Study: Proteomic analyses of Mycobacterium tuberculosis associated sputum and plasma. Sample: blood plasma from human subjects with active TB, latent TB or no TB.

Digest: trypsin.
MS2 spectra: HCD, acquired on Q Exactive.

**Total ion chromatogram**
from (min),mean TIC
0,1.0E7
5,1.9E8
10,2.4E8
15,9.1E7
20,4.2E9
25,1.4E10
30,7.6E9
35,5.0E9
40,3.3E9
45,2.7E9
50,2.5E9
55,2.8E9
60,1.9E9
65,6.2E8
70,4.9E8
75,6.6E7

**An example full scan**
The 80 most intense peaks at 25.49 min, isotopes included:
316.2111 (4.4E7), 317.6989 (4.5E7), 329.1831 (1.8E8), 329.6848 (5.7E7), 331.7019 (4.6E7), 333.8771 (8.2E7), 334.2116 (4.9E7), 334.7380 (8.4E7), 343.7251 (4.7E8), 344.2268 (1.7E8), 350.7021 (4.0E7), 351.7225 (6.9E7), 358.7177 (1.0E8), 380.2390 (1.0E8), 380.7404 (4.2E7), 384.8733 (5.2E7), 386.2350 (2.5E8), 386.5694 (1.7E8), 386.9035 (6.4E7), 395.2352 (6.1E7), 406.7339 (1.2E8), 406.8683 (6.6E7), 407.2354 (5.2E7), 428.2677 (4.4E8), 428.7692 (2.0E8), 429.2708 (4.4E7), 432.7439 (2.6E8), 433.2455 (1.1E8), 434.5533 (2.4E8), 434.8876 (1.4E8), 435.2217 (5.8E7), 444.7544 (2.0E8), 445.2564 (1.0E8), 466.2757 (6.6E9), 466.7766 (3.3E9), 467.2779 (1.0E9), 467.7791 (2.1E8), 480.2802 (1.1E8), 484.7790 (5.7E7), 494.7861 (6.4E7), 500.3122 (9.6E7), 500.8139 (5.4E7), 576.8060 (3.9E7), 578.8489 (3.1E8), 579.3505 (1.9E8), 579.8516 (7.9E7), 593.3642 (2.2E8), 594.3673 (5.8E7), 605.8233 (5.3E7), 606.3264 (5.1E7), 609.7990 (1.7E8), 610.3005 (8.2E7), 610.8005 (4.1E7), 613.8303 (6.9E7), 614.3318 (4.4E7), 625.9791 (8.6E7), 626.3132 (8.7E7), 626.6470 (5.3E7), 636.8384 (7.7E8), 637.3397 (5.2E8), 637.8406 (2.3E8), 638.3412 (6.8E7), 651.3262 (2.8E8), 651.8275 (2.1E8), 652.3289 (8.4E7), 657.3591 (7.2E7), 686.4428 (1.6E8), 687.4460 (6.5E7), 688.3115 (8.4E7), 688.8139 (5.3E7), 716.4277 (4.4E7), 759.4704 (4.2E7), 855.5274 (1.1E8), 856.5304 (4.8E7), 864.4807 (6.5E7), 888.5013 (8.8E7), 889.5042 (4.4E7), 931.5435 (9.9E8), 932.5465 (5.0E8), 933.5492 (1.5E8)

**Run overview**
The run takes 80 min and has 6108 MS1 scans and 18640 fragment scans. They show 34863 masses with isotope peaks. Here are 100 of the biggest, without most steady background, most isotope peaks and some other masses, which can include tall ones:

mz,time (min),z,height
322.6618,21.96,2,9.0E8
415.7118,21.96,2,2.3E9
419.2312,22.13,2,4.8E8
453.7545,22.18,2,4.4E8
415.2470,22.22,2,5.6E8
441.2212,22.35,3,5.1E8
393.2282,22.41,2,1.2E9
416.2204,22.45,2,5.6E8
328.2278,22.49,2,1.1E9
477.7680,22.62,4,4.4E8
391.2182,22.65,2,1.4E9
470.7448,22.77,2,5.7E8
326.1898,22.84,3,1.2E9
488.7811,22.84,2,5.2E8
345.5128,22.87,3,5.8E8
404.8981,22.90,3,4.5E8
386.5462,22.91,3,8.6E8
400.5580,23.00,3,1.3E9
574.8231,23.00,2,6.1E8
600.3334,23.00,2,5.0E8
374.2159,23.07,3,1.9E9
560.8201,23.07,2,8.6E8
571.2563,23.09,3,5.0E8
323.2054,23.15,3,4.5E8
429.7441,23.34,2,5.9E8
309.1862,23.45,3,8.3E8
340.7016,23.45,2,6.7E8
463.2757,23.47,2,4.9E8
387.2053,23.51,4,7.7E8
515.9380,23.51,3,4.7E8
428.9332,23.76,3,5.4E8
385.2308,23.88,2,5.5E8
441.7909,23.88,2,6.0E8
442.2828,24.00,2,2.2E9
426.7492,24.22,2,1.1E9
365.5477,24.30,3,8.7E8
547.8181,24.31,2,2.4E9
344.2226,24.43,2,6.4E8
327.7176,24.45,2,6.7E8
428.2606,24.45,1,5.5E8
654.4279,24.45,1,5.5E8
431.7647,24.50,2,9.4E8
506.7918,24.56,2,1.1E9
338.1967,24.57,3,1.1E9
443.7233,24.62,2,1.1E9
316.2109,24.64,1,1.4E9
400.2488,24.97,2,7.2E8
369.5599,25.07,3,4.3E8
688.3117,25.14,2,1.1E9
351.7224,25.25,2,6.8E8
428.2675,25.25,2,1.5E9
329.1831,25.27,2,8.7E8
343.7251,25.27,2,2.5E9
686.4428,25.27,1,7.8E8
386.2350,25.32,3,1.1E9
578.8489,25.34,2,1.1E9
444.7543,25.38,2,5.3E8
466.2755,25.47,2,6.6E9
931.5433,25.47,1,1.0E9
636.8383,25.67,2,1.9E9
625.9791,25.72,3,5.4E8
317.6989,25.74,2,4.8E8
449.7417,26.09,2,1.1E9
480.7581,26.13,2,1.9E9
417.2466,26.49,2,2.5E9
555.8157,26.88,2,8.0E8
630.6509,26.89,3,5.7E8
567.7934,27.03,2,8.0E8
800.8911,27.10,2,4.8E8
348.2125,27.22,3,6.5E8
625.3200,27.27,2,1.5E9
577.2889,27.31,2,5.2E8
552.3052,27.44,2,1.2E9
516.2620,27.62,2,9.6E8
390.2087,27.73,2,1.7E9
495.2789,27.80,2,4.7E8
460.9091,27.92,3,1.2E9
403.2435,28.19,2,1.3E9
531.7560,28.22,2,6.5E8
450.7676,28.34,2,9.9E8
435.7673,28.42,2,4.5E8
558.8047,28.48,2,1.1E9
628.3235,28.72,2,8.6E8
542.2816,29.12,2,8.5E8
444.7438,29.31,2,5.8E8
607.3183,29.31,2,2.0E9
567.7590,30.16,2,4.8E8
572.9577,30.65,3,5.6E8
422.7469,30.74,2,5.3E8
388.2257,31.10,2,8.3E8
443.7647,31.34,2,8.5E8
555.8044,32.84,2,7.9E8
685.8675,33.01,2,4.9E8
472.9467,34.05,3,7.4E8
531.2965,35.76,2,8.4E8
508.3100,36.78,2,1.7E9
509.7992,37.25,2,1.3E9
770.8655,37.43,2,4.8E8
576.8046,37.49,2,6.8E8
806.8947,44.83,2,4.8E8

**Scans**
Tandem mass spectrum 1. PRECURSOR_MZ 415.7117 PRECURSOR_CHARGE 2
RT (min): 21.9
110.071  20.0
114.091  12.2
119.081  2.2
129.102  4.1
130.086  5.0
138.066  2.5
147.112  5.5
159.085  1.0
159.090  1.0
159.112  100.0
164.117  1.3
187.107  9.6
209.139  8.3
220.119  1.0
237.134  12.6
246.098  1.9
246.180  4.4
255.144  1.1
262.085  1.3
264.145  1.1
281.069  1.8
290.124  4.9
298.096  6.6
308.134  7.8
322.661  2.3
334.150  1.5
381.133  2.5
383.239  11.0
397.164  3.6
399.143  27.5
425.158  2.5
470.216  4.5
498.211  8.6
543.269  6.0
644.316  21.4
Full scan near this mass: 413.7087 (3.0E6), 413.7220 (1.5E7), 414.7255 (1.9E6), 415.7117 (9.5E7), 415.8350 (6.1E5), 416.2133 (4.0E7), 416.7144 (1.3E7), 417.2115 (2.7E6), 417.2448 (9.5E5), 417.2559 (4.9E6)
Peak identities:
110.071 immonium H
129.102 y1-H2O
130.086 y1-NH3
147.112 y1
159.112 a2
187.107 b2
209.139 internal HV-CO
237.134 internal HV
246.180 y2
262.085 internal TC(+57.02)
298.096 internal C(+57.02)H
322.661 y5²⁺
381.133 internal TC(+57.02)H-H2O
383.239 y3
397.164 internal C(+57.02)HV
399.143 internal TC(+57.02)H
498.211 internal VTC(+57.02)H
543.269 y4
644.316 y5
First choice: SVTC(+57.02)HVK [high, 99%]

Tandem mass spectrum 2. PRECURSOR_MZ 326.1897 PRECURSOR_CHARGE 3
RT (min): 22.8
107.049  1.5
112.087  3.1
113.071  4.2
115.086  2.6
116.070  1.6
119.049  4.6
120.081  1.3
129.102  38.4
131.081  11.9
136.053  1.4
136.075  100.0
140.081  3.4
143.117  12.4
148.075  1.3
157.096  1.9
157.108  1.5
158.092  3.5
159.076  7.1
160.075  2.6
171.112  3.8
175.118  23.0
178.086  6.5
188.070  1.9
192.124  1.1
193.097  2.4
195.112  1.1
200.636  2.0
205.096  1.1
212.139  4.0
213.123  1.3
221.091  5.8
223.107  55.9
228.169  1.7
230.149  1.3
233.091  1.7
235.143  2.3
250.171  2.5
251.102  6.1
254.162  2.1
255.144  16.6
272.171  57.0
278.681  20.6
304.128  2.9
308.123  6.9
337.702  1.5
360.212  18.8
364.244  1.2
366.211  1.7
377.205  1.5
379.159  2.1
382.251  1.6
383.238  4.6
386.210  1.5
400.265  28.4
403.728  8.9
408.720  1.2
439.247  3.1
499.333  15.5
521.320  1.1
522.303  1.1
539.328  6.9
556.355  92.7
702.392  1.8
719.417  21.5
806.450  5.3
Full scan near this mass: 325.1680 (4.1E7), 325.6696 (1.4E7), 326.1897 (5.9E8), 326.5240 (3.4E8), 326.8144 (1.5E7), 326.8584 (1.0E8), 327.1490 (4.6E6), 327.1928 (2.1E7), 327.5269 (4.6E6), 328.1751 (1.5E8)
Peak identities:
112.087 immonium R-NH3
129.102 internal GV-CO
131.081 internal AS-CO
136.075 immonium Y
143.117 a2
157.096 internal GV
157.108 y1-H2O
158.092 y1-NH3
159.076 internal AS
171.112 b2
175.118 y1
192.124 y3-NH3²⁺
193.097 internal YG-CO
200.636 y3²⁺
221.091 internal YG
223.107 internal SY-CO
228.169 internal VK
230.149 a3
233.091 internal SY-H2O
250.171 y4²⁺
251.102 internal SY
254.162 y2-H2O
255.144 y2-NH3
272.171 y2
278.681 y5²⁺
308.123 internal SYG
360.212 y6²⁺
379.159 internal ASYG
383.238 y3-NH3
400.265 y3
403.728 y7²⁺
439.247 y8²⁺
499.333 y4
539.328 y5-NH3
556.355 y5
702.392 y6-NH3
719.417 y6
806.450 y7
First choice: VASYGVKPR [high, 99%]

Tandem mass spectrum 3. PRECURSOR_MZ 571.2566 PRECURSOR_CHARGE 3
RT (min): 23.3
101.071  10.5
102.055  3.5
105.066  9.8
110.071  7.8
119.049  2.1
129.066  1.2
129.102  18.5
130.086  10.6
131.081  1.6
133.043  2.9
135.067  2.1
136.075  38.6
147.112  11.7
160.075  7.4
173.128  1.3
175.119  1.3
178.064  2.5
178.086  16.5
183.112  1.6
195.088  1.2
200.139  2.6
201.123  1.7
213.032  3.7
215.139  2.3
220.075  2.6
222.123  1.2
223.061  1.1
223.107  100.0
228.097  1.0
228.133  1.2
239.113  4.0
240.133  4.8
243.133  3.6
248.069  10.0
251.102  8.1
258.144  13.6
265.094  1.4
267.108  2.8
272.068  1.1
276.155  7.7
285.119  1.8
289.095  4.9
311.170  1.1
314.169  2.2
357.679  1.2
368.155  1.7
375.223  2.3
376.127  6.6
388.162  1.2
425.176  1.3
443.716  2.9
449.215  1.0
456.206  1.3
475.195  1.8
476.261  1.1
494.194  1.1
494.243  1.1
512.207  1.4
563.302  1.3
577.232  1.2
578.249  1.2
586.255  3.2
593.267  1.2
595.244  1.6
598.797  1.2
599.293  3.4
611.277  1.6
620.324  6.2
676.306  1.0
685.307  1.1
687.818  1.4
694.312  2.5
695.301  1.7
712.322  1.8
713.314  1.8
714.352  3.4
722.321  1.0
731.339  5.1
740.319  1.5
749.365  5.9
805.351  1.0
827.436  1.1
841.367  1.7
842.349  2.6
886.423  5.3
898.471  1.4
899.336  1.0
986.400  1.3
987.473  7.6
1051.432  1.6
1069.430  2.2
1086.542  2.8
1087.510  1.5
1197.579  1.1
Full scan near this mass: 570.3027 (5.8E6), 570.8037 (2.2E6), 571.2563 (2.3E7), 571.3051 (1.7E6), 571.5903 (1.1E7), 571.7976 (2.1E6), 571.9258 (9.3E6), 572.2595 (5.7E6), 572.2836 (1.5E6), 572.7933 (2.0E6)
Peak identities:
101.071 immonium Q
102.055 immonium E
110.071 immonium H
129.102 y1-H2O
130.086 y1-NH3
133.043 immonium C(cam)
136.075 immonium Y
147.112 y1
173.128 internal VT-CO
183.112 internal VT-H2O
200.139 internal QV-CO
201.123 internal VT
220.075 internal SC(+57.02)-CO
223.107 a2
228.133 internal QV
239.113 internal TH
248.069 internal SC(+57.02)
251.102 b2
258.144 y2-H2O
267.108 internal HE
276.155 y2
289.095 internal C(+57.02)Q
368.155 internal THE
375.223 y3
376.127 internal SC(+57.02)Q
388.162 internal C(+57.02)QV
425.176 internal THEG
443.716 y8²⁺
475.195 internal SC(+57.02)QV
494.243 y9²⁺
563.302 y5
598.797 y11-H2O²⁺
599.293 y11-NH3²⁺
620.324 y6
687.818 y12²⁺
731.339 y13²⁺
749.365 y7
886.423 y8
987.473 y9
1086.542 y10
1197.579 y11-NH3
First choice: SYSC(+57.02)QVTHEGSTVEK [high, 99%]

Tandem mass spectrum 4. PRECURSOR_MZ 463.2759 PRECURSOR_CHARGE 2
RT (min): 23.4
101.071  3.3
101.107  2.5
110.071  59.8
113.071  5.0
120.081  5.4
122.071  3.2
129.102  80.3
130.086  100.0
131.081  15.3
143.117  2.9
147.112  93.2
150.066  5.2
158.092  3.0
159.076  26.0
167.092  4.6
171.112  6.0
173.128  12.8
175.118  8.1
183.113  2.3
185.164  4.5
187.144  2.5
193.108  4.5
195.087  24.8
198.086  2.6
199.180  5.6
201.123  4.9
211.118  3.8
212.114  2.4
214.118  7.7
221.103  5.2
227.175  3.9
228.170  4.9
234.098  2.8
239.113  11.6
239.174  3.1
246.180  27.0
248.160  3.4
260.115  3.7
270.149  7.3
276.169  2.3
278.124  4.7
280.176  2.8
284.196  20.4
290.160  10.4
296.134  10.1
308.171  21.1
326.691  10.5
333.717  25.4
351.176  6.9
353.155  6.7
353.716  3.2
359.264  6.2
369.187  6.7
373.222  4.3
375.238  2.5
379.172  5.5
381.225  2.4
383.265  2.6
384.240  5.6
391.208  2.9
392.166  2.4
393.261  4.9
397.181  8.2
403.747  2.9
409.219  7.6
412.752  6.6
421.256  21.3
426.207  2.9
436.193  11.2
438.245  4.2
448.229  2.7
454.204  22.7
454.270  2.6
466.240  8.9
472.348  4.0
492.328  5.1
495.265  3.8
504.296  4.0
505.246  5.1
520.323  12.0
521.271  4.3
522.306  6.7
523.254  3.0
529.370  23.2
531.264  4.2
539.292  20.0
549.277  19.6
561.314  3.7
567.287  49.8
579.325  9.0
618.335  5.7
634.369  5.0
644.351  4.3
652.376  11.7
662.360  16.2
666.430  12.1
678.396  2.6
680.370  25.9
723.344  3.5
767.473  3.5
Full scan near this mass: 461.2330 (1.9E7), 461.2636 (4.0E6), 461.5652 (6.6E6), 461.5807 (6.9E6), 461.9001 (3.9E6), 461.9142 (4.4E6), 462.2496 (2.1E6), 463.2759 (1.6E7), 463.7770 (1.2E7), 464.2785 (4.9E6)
Peak identities:
101.107 immonium K
110.071 immonium H
129.102 y1-H2O
130.086 y1-NH3
131.081 a2
143.117 internal GL-CO
147.112 y1
159.076 b2
167.092 internal HG-CO
171.112 internal GL
195.087 internal HG
199.180 internal LL-CO
211.118 internal TH-CO
221.103 internal TH-H2O
227.175 internal LL
228.170 y2-H2O
239.113 internal TH
246.180 y2
278.124 internal GTH-H2O
284.196 internal GLL
296.134 internal GTH
308.171 internal HGL
333.717 y6²⁺
353.155 internal GTHG
359.264 y3
369.187 a4
375.238 y7-H2O²⁺
379.172 b4-H2O
383.265 internal GLLV
384.240 y7²⁺
397.181 b4
403.747 y8-H2O²⁺
409.219 internal THGL
412.752 y8²⁺
421.256 internal HGLL
426.207 a5
436.193 b5-H2O
454.204 b5
454.270 p-H2O²⁺
472.348 y4
529.370 y5
539.292 a6
549.277 b6-H2O
567.287 b6
652.376 a7
662.360 b7-H2O
666.430 y6
680.370 b7
767.473 y7
First choice: TGTHGLLVK [high, 99%]

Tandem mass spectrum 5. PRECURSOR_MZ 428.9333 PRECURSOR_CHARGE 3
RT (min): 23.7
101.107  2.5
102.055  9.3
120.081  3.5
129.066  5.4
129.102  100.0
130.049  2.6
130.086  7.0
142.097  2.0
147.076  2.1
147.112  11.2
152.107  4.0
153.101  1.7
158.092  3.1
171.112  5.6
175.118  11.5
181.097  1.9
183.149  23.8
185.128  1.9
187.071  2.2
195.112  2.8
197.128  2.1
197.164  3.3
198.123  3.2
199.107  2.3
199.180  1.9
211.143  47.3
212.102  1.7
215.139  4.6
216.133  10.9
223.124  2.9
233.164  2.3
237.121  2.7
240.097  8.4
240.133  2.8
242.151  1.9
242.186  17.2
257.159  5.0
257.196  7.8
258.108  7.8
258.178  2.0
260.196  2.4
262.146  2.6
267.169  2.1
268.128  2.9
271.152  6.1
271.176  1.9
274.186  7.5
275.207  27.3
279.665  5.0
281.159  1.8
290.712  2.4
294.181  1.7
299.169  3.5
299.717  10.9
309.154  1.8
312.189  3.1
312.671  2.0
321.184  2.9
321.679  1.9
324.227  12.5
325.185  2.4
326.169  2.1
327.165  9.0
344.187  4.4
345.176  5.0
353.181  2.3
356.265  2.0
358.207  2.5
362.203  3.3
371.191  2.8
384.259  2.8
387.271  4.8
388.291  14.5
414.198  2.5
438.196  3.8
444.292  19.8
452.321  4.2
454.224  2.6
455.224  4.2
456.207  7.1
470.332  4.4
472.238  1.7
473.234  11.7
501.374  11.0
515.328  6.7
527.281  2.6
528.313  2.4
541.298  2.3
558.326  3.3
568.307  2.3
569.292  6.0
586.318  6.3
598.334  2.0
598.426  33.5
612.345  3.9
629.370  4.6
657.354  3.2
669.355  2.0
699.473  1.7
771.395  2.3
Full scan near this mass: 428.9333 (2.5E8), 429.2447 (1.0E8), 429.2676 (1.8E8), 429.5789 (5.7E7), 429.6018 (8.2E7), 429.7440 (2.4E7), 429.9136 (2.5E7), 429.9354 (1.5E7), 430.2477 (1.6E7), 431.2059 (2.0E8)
Peak identities:
101.107 immonium K
102.055 immonium E
129.102 y1-H2O
130.086 y1-NH3
147.112 y1
198.123 b2-H2O
199.107 b2-NH3
216.133 b2
237.121 b4²⁺
257.196 y2-H2O
258.178 y2-NH3
275.207 y2
294.181 internal LTP-H2O
299.717 y5²⁺
312.189 internal LTP
324.227 internal PLI
327.165 b3-H2O
344.187 b6²⁺
345.176 b3
353.181 internal EQL-H2O
371.191 internal EQL
388.291 y3
452.321 internal PLIK
455.224 b4-H2O
456.207 b4-NH3
472.238 internal EQLT
473.234 b4
501.374 y4
558.326 a5
568.307 b5-H2O
569.292 b5-NH3
586.318 b5
598.426 y5
669.355 b6-H2O
699.473 y6
First choice: SKEQLTPLIKK [high, 99%]

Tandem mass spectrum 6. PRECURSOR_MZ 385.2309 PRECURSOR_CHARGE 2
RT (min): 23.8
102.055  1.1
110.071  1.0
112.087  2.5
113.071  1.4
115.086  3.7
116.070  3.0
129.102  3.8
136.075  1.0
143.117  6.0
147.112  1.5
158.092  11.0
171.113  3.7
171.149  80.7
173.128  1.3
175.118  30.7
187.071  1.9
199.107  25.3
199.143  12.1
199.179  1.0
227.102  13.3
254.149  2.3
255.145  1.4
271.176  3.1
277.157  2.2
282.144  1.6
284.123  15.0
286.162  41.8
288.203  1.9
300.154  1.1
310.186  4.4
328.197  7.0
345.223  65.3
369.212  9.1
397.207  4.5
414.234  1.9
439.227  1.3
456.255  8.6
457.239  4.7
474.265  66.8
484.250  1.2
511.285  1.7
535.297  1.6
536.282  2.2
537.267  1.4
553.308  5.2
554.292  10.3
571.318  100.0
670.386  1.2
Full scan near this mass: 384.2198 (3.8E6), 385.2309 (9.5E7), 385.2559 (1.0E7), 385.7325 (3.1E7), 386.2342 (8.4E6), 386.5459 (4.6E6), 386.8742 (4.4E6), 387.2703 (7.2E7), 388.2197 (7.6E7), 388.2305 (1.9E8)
Peak identities:
102.055 immonium E
112.087 immonium R-NH3
143.117 internal GI-CO
158.092 y1-NH3
171.113 internal GI
171.149 a2
175.118 y1
187.071 internal EG
199.107 internal PE-CO
199.143 b2
227.102 internal PE
271.176 y2-NH3
277.157 y5-H2O²⁺
282.144 internal EGI-H2O
284.123 internal PEG
286.162 y5²⁺
288.203 y2
300.154 internal EGI
328.197 y3-NH3
345.223 y3
397.207 internal PEGI
456.255 y4-H2O
457.239 y4-NH3
474.265 y4
553.308 y5-H2O
554.292 y5-NH3
571.318 y5
670.386 y6
First choice: VVPEGIR [high, 99%]

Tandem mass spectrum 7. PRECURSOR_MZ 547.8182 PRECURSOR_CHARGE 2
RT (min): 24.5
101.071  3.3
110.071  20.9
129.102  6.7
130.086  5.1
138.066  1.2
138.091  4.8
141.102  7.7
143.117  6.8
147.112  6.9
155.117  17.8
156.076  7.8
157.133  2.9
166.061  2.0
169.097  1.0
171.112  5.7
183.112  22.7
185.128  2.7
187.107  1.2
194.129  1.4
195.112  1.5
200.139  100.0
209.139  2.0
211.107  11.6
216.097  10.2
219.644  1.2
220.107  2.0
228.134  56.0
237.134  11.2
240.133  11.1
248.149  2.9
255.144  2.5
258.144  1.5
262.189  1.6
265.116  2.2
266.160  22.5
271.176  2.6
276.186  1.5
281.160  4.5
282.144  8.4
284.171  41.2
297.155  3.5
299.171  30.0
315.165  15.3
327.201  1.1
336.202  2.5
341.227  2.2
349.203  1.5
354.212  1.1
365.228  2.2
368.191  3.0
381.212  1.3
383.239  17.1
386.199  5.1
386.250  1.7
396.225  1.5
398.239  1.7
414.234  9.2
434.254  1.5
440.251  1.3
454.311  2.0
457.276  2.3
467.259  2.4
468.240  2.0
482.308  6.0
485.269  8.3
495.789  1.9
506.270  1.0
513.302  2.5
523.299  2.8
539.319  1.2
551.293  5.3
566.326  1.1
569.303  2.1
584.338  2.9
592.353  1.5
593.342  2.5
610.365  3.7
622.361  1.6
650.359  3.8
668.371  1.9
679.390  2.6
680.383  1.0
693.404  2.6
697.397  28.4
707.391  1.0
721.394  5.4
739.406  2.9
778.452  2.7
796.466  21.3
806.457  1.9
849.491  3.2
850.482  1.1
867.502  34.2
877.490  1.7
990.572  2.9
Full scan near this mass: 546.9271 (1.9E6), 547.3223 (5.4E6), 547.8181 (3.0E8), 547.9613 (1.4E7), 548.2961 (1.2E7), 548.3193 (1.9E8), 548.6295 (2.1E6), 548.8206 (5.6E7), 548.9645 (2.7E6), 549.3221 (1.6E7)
Peak identities:
101.071 immonium Q
110.071 immonium H
129.102 y1-H2O
130.086 y1-NH3
143.117 internal AV-CO
147.112 y1
157.133 internal LA-CO
169.097 internal VS-H2O
171.112 internal AV
185.128 internal LA
187.107 internal VS
200.139 a2
209.139 internal VH-CO
211.107 b2-NH3
216.097 internal SQ
228.134 b2
237.134 internal VH
240.133 internal AVS-H2O
258.144 internal AVS
266.160 y2-H2O
271.176 a3
281.160 b3-H2O
282.144 b3-NH3
284.171 y2
297.155 internal VSQ-H2O
299.171 b3
315.165 internal VSQ
327.201 internal QVV
336.202 internal VVH
349.203 y6²⁺
365.228 y3-H2O
381.212 b4-NH3
383.239 y3
398.239 b4
414.234 internal VSQV
434.254 y8²⁺
457.276 a5
467.259 b5-H2O
468.240 b5-NH3
482.308 y4
485.269 b5
593.342 y5-NH3
610.365 y5
679.390 y6-H2O
697.397 y6
778.452 y7-H2O
796.466 y7
849.491 y8-H2O
850.482 y8-NH3
867.502 y8
First choice: NLAVSQVVHK [high, 99%]

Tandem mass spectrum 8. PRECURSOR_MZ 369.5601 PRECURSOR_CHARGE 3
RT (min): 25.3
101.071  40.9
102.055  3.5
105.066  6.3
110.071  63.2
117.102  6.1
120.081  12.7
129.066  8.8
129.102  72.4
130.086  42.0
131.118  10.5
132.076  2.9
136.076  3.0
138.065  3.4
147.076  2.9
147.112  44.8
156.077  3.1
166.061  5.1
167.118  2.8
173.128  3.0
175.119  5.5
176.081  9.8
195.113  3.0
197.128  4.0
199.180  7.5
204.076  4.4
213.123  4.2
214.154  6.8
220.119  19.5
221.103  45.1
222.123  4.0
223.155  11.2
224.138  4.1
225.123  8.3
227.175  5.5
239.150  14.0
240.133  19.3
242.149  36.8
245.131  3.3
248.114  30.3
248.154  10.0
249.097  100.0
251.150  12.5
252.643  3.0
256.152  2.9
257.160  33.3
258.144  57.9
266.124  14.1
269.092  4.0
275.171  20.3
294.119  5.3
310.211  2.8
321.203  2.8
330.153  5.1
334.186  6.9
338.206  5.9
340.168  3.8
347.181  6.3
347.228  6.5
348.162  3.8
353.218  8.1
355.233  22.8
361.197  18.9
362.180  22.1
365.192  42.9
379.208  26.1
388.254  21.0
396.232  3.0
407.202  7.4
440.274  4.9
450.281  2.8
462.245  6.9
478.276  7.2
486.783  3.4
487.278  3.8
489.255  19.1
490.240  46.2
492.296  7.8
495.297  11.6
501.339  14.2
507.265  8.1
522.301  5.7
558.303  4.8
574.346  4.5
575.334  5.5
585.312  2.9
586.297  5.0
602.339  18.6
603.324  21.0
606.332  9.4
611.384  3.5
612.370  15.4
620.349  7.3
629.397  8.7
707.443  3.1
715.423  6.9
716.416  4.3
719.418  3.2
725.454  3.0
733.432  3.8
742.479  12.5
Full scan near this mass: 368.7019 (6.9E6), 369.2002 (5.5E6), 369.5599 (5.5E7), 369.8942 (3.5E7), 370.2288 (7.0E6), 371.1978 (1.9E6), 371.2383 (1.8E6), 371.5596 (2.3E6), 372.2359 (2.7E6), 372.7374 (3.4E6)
Peak identities:
101.071 immonium Q
110.071 immonium H
129.102 y1-H2O
130.086 y1-NH3
147.112 y1
257.160 y2-H2O
258.144 y2-NH3
275.171 y2
347.181 b3-H2O
348.162 b3-NH3
355.233 internal IQL
365.192 b3
379.208 internal QHI
388.254 y3
440.274 y7²⁺
450.281 a4
478.276 b4
501.339 y4
507.265 internal QHIQ
606.332 b5
612.370 y5-NH3
629.397 y5
719.418 b6
725.454 y6-NH3
742.479 y6
First choice: VQHIQLLQK [high, 99%]

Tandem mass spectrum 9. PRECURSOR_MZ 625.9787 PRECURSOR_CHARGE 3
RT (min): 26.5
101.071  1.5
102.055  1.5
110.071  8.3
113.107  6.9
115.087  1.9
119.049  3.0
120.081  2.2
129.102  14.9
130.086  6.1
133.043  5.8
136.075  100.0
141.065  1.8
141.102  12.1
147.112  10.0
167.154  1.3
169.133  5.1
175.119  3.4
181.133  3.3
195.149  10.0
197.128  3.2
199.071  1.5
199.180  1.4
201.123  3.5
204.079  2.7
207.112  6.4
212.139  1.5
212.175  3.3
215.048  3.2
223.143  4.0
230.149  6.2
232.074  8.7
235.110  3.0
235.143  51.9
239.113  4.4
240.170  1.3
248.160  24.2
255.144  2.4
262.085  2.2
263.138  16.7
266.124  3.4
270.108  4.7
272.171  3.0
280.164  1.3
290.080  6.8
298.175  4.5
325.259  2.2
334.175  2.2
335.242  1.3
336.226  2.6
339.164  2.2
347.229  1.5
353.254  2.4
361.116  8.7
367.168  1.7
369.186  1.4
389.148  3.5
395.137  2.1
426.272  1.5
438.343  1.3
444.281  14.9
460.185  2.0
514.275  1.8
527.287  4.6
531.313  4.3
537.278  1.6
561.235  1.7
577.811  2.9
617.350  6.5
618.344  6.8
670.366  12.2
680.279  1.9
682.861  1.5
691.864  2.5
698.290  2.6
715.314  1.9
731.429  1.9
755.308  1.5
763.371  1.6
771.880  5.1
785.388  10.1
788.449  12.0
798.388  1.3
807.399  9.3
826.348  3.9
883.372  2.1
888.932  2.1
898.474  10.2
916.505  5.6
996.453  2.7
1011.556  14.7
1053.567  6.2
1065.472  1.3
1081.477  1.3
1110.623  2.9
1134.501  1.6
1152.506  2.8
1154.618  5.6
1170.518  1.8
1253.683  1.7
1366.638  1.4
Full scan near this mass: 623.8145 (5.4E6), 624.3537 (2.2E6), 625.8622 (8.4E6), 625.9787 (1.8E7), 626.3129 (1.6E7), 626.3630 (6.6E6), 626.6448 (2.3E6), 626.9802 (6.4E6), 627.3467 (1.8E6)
Peak identities:
101.071 immonium Q
102.055 immonium E
110.071 immonium H
129.102 y1-H2O
130.086 y1-NH3
133.043 immonium C(cam)
136.075 immonium Y
147.112 y1
169.133 internal PV-CO
197.128 internal PV
201.123 internal VT
204.079 internal AC(+57.02)-CO
230.149 y2-H2O
232.074 internal AC(+57.02)
235.143 a2
239.113 internal TH
248.160 y2
262.085 internal C(+57.02)E-CO
263.138 b2
266.124 internal HQ
280.164 internal PVT-H2O
290.080 internal C(+57.02)E
298.175 internal PVT
334.175 b3
347.229 y3
361.116 internal AC(+57.02)E
389.148 internal C(+57.02)EV
395.137 internal YAC(+57.02)
426.272 y4-H2O
444.281 y4
460.185 internal AC(+57.02)EV
527.287 y10²⁺
531.313 y5
577.811 y11²⁺
618.344 y6
682.861 y13-H2O²⁺
691.864 y13²⁺
731.429 y7
763.371 y14-NH3²⁺
771.880 y14²⁺
788.449 y8
798.388 y15-H2O²⁺
807.399 y15²⁺
888.932 y16²⁺
916.505 y9
1053.567 y10
1154.618 y11
1253.683 y12
First choice: VYAC(+57.02)EVTHQGLSSPVTK [high, 99%]

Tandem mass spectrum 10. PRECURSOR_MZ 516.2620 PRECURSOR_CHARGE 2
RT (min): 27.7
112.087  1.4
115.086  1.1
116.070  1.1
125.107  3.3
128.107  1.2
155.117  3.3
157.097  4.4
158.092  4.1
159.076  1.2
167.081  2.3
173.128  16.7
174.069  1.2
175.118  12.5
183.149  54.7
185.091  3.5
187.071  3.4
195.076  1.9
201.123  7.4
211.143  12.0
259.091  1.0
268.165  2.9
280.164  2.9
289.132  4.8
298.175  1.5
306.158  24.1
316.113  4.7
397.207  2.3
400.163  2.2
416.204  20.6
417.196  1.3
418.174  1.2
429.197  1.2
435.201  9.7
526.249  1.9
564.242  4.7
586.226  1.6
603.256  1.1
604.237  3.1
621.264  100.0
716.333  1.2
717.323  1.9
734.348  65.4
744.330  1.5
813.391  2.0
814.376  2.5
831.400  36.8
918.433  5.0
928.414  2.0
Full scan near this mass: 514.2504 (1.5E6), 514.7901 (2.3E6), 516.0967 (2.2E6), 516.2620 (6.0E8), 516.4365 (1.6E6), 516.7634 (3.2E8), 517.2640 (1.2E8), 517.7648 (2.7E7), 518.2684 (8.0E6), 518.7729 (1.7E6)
Peak identities:
112.087 immonium R-NH3
157.097 internal SP-CO
158.092 y1-NH3
159.076 internal GE-CO
167.081 internal SP-H2O
173.128 a2
175.118 y1
183.149 internal PL-CO
185.091 internal SP
187.071 internal GE
201.123 b2
211.143 internal PL
259.091 internal EE
268.165 internal PLG
280.164 b3-H2O
289.132 y2-NH3
298.175 b3
306.158 y2
316.113 internal GEE
397.207 internal PLGE
416.204 y7²⁺
418.174 y3-NH3
429.197 internal LGEE
435.201 y3
526.249 internal PLGEE
564.242 y4
603.256 y5-H2O
604.237 y5-NH3
621.264 y5
716.333 y6-H2O
717.323 y6-NH3
734.348 y6
813.391 y7-H2O
814.376 y7-NH3
831.400 y7
918.433 y8
First choice: LSPLGEEMR [high, 99%]

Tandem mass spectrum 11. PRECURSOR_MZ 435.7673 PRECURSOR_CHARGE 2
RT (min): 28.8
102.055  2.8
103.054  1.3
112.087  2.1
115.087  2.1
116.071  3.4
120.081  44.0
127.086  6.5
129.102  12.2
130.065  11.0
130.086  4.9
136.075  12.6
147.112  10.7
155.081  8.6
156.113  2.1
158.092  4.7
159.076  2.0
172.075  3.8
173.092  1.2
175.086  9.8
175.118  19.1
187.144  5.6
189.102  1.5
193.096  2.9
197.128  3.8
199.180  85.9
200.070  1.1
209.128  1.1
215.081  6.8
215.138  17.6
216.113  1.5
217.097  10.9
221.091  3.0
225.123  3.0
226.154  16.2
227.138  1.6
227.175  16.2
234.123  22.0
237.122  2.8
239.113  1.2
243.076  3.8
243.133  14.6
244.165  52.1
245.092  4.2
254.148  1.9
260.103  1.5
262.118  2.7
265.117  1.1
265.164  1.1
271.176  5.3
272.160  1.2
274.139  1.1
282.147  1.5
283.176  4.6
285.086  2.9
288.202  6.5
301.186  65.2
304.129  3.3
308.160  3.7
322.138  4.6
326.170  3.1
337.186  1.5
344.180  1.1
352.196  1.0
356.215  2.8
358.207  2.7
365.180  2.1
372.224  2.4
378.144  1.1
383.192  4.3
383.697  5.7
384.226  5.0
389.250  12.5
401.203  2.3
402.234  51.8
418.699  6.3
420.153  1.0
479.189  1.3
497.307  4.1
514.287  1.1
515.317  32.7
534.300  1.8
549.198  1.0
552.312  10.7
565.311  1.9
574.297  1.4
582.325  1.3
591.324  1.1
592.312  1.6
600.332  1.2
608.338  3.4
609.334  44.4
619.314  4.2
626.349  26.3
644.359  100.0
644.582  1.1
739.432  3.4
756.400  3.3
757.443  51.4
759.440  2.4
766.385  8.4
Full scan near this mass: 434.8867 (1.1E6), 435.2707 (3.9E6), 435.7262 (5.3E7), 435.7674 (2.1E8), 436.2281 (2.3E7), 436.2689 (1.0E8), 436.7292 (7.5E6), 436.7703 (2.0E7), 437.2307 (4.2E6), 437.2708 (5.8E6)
Peak identities:
102.055 immonium E
127.086 internal GP-CO
129.102 y1-H2O
130.086 y1-NH3
147.112 y1
155.081 internal GP
159.076 internal TG
187.144 internal LT-CO
197.128 internal LT-H2O
199.180 a2
215.138 internal LT
225.123 internal LE-H2O
226.154 y2-H2O
227.138 y2-NH3
227.175 b2
243.133 internal LE
244.165 y2
254.148 internal LTG-H2O
272.160 internal LTG
283.176 y3-H2O
301.186 y3
326.170 internal ELT-H2O
344.180 internal ELT
356.215 b3
384.226 y4-H2O
401.203 internal ELTG
402.234 y4
497.307 y5-H2O
515.317 y5
626.349 y6-H2O
644.359 y6
739.432 y7-H2O
757.443 y7
First choice: LLELTGPK [high, 99%]

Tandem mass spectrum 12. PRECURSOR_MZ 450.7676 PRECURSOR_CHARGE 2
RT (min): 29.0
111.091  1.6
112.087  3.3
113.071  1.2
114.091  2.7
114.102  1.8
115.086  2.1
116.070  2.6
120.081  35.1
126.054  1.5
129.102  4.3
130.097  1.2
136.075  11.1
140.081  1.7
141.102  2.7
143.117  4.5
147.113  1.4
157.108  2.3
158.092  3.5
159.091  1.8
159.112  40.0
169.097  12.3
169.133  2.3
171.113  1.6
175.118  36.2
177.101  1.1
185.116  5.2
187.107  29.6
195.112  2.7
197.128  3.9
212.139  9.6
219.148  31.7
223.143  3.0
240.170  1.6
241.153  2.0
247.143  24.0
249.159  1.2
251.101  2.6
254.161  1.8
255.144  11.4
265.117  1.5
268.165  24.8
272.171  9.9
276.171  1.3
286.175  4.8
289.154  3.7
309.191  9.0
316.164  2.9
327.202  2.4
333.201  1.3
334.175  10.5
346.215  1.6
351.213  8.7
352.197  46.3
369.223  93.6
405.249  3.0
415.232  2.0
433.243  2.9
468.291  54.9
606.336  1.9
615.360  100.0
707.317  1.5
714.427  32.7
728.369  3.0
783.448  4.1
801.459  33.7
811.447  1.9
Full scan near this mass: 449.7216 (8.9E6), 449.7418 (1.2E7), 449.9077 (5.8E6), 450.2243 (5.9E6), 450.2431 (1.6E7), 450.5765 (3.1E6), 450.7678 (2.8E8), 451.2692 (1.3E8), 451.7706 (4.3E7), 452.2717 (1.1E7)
Peak identities:
112.087 immonium R-NH3
120.081 immonium F
157.108 y1-H2O
158.092 y1-NH3
159.112 a2
169.097 b2-H2O
169.133 internal VP-CO
175.118 y1
187.107 b2
195.112 internal PP
197.128 internal VP
219.148 internal VF-CO
247.143 internal VF
254.161 y2-H2O
255.144 y2-NH3
268.165 b3-H2O
272.171 y2
286.175 b3
316.164 internal SVF-H2O
334.175 internal SVF
351.213 y3-H2O
352.197 y3-NH3
369.223 y3
405.249 a4
415.232 b4-H2O
433.243 b4
468.291 y4
615.360 y5
714.427 y6
783.448 y7-H2O
801.459 y7
First choice: VSVFVPPR [high, 99%]

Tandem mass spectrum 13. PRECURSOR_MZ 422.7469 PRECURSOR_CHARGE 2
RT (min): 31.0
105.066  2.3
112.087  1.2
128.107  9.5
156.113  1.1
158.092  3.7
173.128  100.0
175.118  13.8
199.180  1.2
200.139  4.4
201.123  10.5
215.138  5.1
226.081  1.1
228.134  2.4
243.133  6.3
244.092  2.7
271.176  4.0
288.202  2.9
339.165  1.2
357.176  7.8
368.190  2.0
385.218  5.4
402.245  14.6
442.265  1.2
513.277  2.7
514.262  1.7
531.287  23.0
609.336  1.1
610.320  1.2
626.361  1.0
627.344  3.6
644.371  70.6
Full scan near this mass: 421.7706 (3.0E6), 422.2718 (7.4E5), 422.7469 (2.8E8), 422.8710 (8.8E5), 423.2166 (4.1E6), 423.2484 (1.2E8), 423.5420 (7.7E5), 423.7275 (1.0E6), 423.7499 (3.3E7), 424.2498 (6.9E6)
Peak identities:
112.087 immonium R-NH3
158.092 y1-NH3
173.128 a2
175.118 y1
200.139 internal NL-CO
201.123 b2
215.138 internal LE-CO
226.081 internal EN-H2O
228.134 internal NL
243.133 internal LE
244.092 internal EN
271.176 y2-NH3
288.202 y2
339.165 internal LEN-H2O
357.176 internal LEN
385.218 y3-NH3
402.245 y3
513.277 y4-H2O
514.262 y4-NH3
531.287 y4
626.361 y5-H2O
627.344 y5-NH3
644.371 y5
First choice: SILENLR [fairly high, 95%]

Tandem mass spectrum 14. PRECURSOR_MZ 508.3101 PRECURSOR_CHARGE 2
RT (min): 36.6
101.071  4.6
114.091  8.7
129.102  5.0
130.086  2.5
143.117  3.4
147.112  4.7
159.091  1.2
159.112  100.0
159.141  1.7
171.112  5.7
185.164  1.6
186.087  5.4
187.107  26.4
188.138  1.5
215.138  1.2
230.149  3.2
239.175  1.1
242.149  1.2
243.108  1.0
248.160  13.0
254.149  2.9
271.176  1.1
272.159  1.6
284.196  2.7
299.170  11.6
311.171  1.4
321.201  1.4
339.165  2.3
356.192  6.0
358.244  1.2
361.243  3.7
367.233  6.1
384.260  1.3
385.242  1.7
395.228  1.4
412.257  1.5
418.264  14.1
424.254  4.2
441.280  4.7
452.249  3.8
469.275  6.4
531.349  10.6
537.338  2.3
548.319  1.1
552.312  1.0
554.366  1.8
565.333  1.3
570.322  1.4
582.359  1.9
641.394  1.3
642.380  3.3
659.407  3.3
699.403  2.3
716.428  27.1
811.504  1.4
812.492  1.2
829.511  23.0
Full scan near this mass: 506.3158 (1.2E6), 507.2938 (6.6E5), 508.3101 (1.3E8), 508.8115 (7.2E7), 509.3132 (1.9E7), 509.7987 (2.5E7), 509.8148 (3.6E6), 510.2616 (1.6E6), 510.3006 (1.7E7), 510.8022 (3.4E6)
Peak identities:
101.071 immonium Q
129.102 y1-H2O
130.086 y1-NH3
143.117 internal LG-CO
147.112 y1
159.112 a2
171.112 internal LG
186.087 internal GQ
187.107 b2
215.138 internal IT
230.149 y2-H2O
242.149 internal QL
248.160 y2
254.149 internal GIT-H2O
272.159 internal GIT
284.196 internal LGI
299.170 internal LGQ
321.201 y6-H2O²⁺
356.192 internal GQLG
361.243 y3
385.242 internal LGIT
412.257 internal LGQL
418.264 y4
531.349 y5
641.394 y6-H2O
642.380 y6-NH3
659.407 y6
699.403 y7-NH3
716.428 y7
811.504 y8-H2O
812.492 y8-NH3
829.511 y8
First choice: SVLGQLGITK [high, 99%]

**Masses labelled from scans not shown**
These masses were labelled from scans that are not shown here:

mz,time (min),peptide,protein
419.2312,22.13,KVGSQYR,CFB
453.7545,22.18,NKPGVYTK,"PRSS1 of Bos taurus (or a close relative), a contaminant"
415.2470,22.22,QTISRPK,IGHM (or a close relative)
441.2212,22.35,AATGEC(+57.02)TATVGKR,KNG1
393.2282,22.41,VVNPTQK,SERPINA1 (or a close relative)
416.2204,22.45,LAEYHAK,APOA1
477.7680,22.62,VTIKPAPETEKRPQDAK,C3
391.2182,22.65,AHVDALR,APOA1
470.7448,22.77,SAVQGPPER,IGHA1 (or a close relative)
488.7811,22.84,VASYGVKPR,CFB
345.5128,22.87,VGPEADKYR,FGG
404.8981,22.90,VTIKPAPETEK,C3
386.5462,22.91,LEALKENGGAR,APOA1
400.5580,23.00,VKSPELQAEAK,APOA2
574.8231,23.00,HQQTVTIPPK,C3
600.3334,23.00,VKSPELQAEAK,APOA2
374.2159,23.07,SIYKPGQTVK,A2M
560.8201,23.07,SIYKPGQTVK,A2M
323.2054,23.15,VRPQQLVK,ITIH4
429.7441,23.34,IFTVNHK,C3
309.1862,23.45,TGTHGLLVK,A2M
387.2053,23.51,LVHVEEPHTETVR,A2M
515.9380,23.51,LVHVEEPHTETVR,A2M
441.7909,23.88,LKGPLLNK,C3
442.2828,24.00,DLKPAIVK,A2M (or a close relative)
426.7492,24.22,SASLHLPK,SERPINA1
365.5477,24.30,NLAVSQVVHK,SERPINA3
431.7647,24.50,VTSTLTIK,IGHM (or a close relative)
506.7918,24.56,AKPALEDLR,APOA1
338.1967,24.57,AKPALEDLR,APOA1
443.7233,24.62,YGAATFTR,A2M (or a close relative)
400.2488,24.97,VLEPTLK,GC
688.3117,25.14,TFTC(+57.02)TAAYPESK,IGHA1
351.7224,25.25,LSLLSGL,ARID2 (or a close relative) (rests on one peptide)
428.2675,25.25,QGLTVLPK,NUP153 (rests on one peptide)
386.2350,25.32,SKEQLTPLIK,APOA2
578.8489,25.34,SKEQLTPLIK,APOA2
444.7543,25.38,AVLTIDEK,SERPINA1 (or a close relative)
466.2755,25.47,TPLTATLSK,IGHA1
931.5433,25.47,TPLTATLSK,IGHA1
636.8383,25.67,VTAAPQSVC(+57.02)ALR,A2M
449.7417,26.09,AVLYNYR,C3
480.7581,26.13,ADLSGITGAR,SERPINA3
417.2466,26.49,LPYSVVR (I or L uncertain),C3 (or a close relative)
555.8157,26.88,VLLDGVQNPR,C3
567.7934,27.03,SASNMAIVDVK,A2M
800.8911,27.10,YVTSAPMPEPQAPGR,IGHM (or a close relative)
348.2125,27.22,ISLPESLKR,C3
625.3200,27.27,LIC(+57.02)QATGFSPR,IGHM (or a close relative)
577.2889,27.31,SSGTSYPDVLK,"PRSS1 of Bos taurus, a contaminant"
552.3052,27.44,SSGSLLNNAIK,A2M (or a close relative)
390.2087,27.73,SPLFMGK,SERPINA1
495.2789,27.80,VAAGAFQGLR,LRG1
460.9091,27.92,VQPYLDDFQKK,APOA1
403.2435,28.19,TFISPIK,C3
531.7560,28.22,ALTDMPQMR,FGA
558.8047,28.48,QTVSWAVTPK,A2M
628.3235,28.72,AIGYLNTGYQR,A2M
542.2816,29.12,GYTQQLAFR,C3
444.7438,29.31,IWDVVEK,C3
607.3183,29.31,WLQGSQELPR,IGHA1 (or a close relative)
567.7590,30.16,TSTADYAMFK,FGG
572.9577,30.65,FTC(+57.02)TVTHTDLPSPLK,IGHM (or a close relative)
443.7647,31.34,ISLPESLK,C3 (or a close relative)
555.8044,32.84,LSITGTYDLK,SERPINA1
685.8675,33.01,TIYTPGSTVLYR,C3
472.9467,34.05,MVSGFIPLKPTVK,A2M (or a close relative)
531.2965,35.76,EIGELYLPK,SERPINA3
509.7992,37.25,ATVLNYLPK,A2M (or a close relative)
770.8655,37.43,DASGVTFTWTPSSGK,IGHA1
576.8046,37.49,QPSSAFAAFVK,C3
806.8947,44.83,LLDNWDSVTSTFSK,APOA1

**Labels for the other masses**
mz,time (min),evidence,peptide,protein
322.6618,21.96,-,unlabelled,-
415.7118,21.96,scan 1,SVTC(+57.02)HVK,IGHA1 (or a close relative)
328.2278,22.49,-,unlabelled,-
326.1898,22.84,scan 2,VASYGVKPR,CFB
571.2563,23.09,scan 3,SYSC(+57.02)QVTHEGSTVEK,Immunoglobulin lambda-1 light chain (P0DOX8) (or a close relative)
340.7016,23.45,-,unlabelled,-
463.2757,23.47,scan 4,TGTHGLLVK,A2M
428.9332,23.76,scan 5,SKEQLTPLIKK,APOA2
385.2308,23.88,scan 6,VVPEGIR,C3
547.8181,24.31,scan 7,NLAVSQVVHK,SERPINA3
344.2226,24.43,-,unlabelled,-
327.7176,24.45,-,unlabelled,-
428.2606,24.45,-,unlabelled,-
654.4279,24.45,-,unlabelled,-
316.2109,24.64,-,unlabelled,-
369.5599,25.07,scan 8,VQHIQLLQK,FGA
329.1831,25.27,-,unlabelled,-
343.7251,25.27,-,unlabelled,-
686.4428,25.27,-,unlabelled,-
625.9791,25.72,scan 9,VYAC(+57.02)EVTHQGLSSPVTK,Immunoglobulin kappa light chain (P0DOX7) (or a close relative)
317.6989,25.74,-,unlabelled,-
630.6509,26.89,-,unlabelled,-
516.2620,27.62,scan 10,LSPLGEEMR,APOA1
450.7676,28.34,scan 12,VSVFVPPR,IGHM (or a close relative)
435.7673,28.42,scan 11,LLELTGPK,A1BG
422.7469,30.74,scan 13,SILENLR,FGB
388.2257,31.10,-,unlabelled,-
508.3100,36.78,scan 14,SVLGQLGITK,SERPINA1

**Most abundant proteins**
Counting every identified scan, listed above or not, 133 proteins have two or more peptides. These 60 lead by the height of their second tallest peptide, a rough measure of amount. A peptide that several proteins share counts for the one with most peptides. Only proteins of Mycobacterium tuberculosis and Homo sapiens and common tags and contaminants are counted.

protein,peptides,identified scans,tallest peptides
"Immunoglobulin heavy constant alpha 1 (IGHA1, P01876)",19,696,6.6E9 2.3E9 2.0E9
"Alpha-2-macroglobulin (A2M, P01023)",59,1306,2.2E9 1.9E9 1.9E9
"Alpha-1-antichymotrypsin (SERPINA3, P01011)",21,270,2.4E9 1.9E9 8.4E8
"Alpha-1-antitrypsin (SERPINA1, P01009)",23,354,1.7E9 1.7E9 1.2E9
"Complement C3 (C3, P01024)",101,1409,2.5E9 1.3E9 1.1E9
"Apolipoprotein A-I (APOA1, P02647)",34,643,1.4E9 1.3E9 1.2E9
"Apolipoprotein A-II (APOA2, P02652)",7,35,1.3E9 1.1E9 5.4E8
"Immunoglobulin heavy constant mu (IGHM, P01871)",20,432,1.5E9 9.9E8 9.4E8
"Fibrinogen alpha chain (FGA, P02671)",33,276,7.2E8 6.5E8 4.3E8
"Complement factor B (CFB, P00751)",32,194,1.2E9 4.8E8 4.2E8
"Fibrinogen gamma chain (FGG, P02679)",23,149,5.8E8 4.8E8 3.5E8
"Alpha-1B-glycoprotein (A1BG, P04217)",11,213,4.7E8 4.5E8 4.5E8
"Serine protease 1 (PRSS1, P00760, Bos taurus), a common contaminant",13,107,5.2E8 4.4E8 1.9E8
"Inter-alpha-trypsin inhibitor heavy chain H4 (ITIH4, Q14624)",21,72,4.5E8 4.2E8 3.7E8
Immunoglobulin lambda-1 light chain (P0DOX8) (or a close relative),7,126,5.0E8 3.9E8 3.0E8
"Complement C4-A (C4A, P0C0L4)",51,327,3.8E8 3.5E8 3.3E8
"Ceruloplasmin (CP, P00450)",32,121,3.8E8 3.2E8 1.9E8
"Kininogen-1 (KNG1, P01042)",18,98,5.1E8 3.0E8 2.2E8
"C4b-binding protein alpha chain (C4BPA, P04003)",21,238,3.3E8 2.8E8 2.1E8
"Leucine-rich alpha-2-glycoprotein (LRG1, P02750)",9,117,4.7E8 2.6E8 1.7E8
"Fibrinogen beta chain (FGB, P02675)",27,202,5.3E8 2.4E8 2.2E8
"Plasma protease C1 inhibitor (SERPING1, P05155)",15,116,3.3E8 2.1E8 2.0E8
"Vitamin D-binding protein (GC, P02774)",18,91,7.2E8 2.1E8 2.1E8
"Vitronectin (VTN, P04004)",12,86,4.1E8 2.1E8 1.3E8
"Serum amyloid A-4 protein (SAA4, P35542)",4,13,2.9E8 2.0E8 8.3E7
"Complement factor H (CFH, P08603)",41,235,2.2E8 1.9E8 1.7E8
"Apolipoprotein A-IV (APOA4, P06727)",18,31,2.1E8 1.9E8 1.0E8
"Heparin cofactor 2 (SERPIND1, P05546)",10,29,1.9E8 1.7E8 1.0E8
"Inter-alpha-trypsin inhibitor heavy chain H2 (ITIH2, P19823)",18,92,2.4E8 1.6E8 1.5E8
"Alpha-1-acid glycoprotein 1 (ORM1, P02763)",4,9,1.7E8 1.5E8 6.7E6
"Apolipoprotein B-100 (APOB, P04114)",85,205,2.1E8 1.4E8 1.1E8
"Complement C5 (C5, P01031)",28,71,1.4E8 1.4E8 1.2E8
"Antithrombin-III (SERPINC1, P01008)",12,26,3.2E8 1.4E8 8.3E7
Immunoglobulin kappa light chain (P0DOX7),11,253,5.4E8 1.3E8 9.1E7
"C-reactive protein (CRP, P02741)",5,19,1.4E8 1.3E8 1.2E8
"Inter-alpha-trypsin inhibitor heavy chain H1 (ITIH1, P19827)",11,64,2.8E8 1.2E8 7.2E7
"Complement C1q subcomponent subunit A (C1QA, P02745)",2,4,1.3E8 1.2E8
"Plasminogen (PLG, P00747)",26,57,1.2E8 1.1E8 7.3E7
"Complement component C9 (C9, P02748)",11,91,2.2E8 1.0E8 6.6E7
"Beta-2-glycoprotein 1 (APOH, P02749)",8,29,1.1E8 9.1E7 8.6E7
"Complement C1s subcomponent (C1S, P09871)",9,12,1.0E8 9.1E7 3.7E7
"Immunoglobulin lambda constant 2 (IGLC2, P0DOY2) (or a close relative)",2,95,2.1E8 8.3E7
"Serum amyloid P-component (APCS, P02743)",8,24,1.8E8 8.3E7 6.1E7
"Prothrombin (F2, P00734)",13,64,1.8E8 8.2E7 7.3E7
"Complement C1q subcomponent subunit C (C1QC, P02747)",4,7,8.5E7 7.5E7 1.7E7
Immunoglobulin alpha-2 heavy chain (P0DOX2),6,36,1.0E8 7.3E7 3.2E7
"Histidine-rich glycoprotein (HRG, P04196)",7,8,9.6E7 7.3E7 5.8E7
"Actin, cytoplasmic 1 (ACTB, P60709)",8,24,7.6E7 7.0E7 4.8E7
"CD5 antigen-like (CD5L, O43866)",7,12,8.9E7 6.8E7 3.3E7
"Gelsolin (GSN, P06396)",10,31,1.1E8 6.7E7 6.0E7
"Afamin (AFM, P43652)",8,23,8.1E7 6.4E7 2.5E7
"Apolipoprotein D (APOD, P05090)",6,20,1.0E8 6.4E7 3.1E7
"Fibronectin (FN1, P02751)",13,19,1.1E8 6.0E7 3.1E7
"Immunoglobulin J chain (JCHAIN, P01591)",5,54,2.2E8 5.9E7 5.3E7
"Platelet basic protein (PPBP, P02775)",4,15,8.9E7 5.9E7 2.6E7
"Apolipoprotein E (APOE, P02649)",9,11,6.2E7 5.7E7 4.6E7
"Alpha-2-antiplasmin (SERPINF2, P08697)",13,47,6.8E7 5.6E7 4.9E7
"Angiotensinogen (AGT, P01019)",5,24,8.3E7 5.6E7 4.5E7
"Complement C1q subcomponent subunit B (C1QB, P02746)",5,20,9.4E7 5.5E7 2.4E7
"Immunoglobulin heavy variable 5-51 (IGHV5-51, A0A0C4DH38)",4,14,5.5E7 5.4E7 2.1E7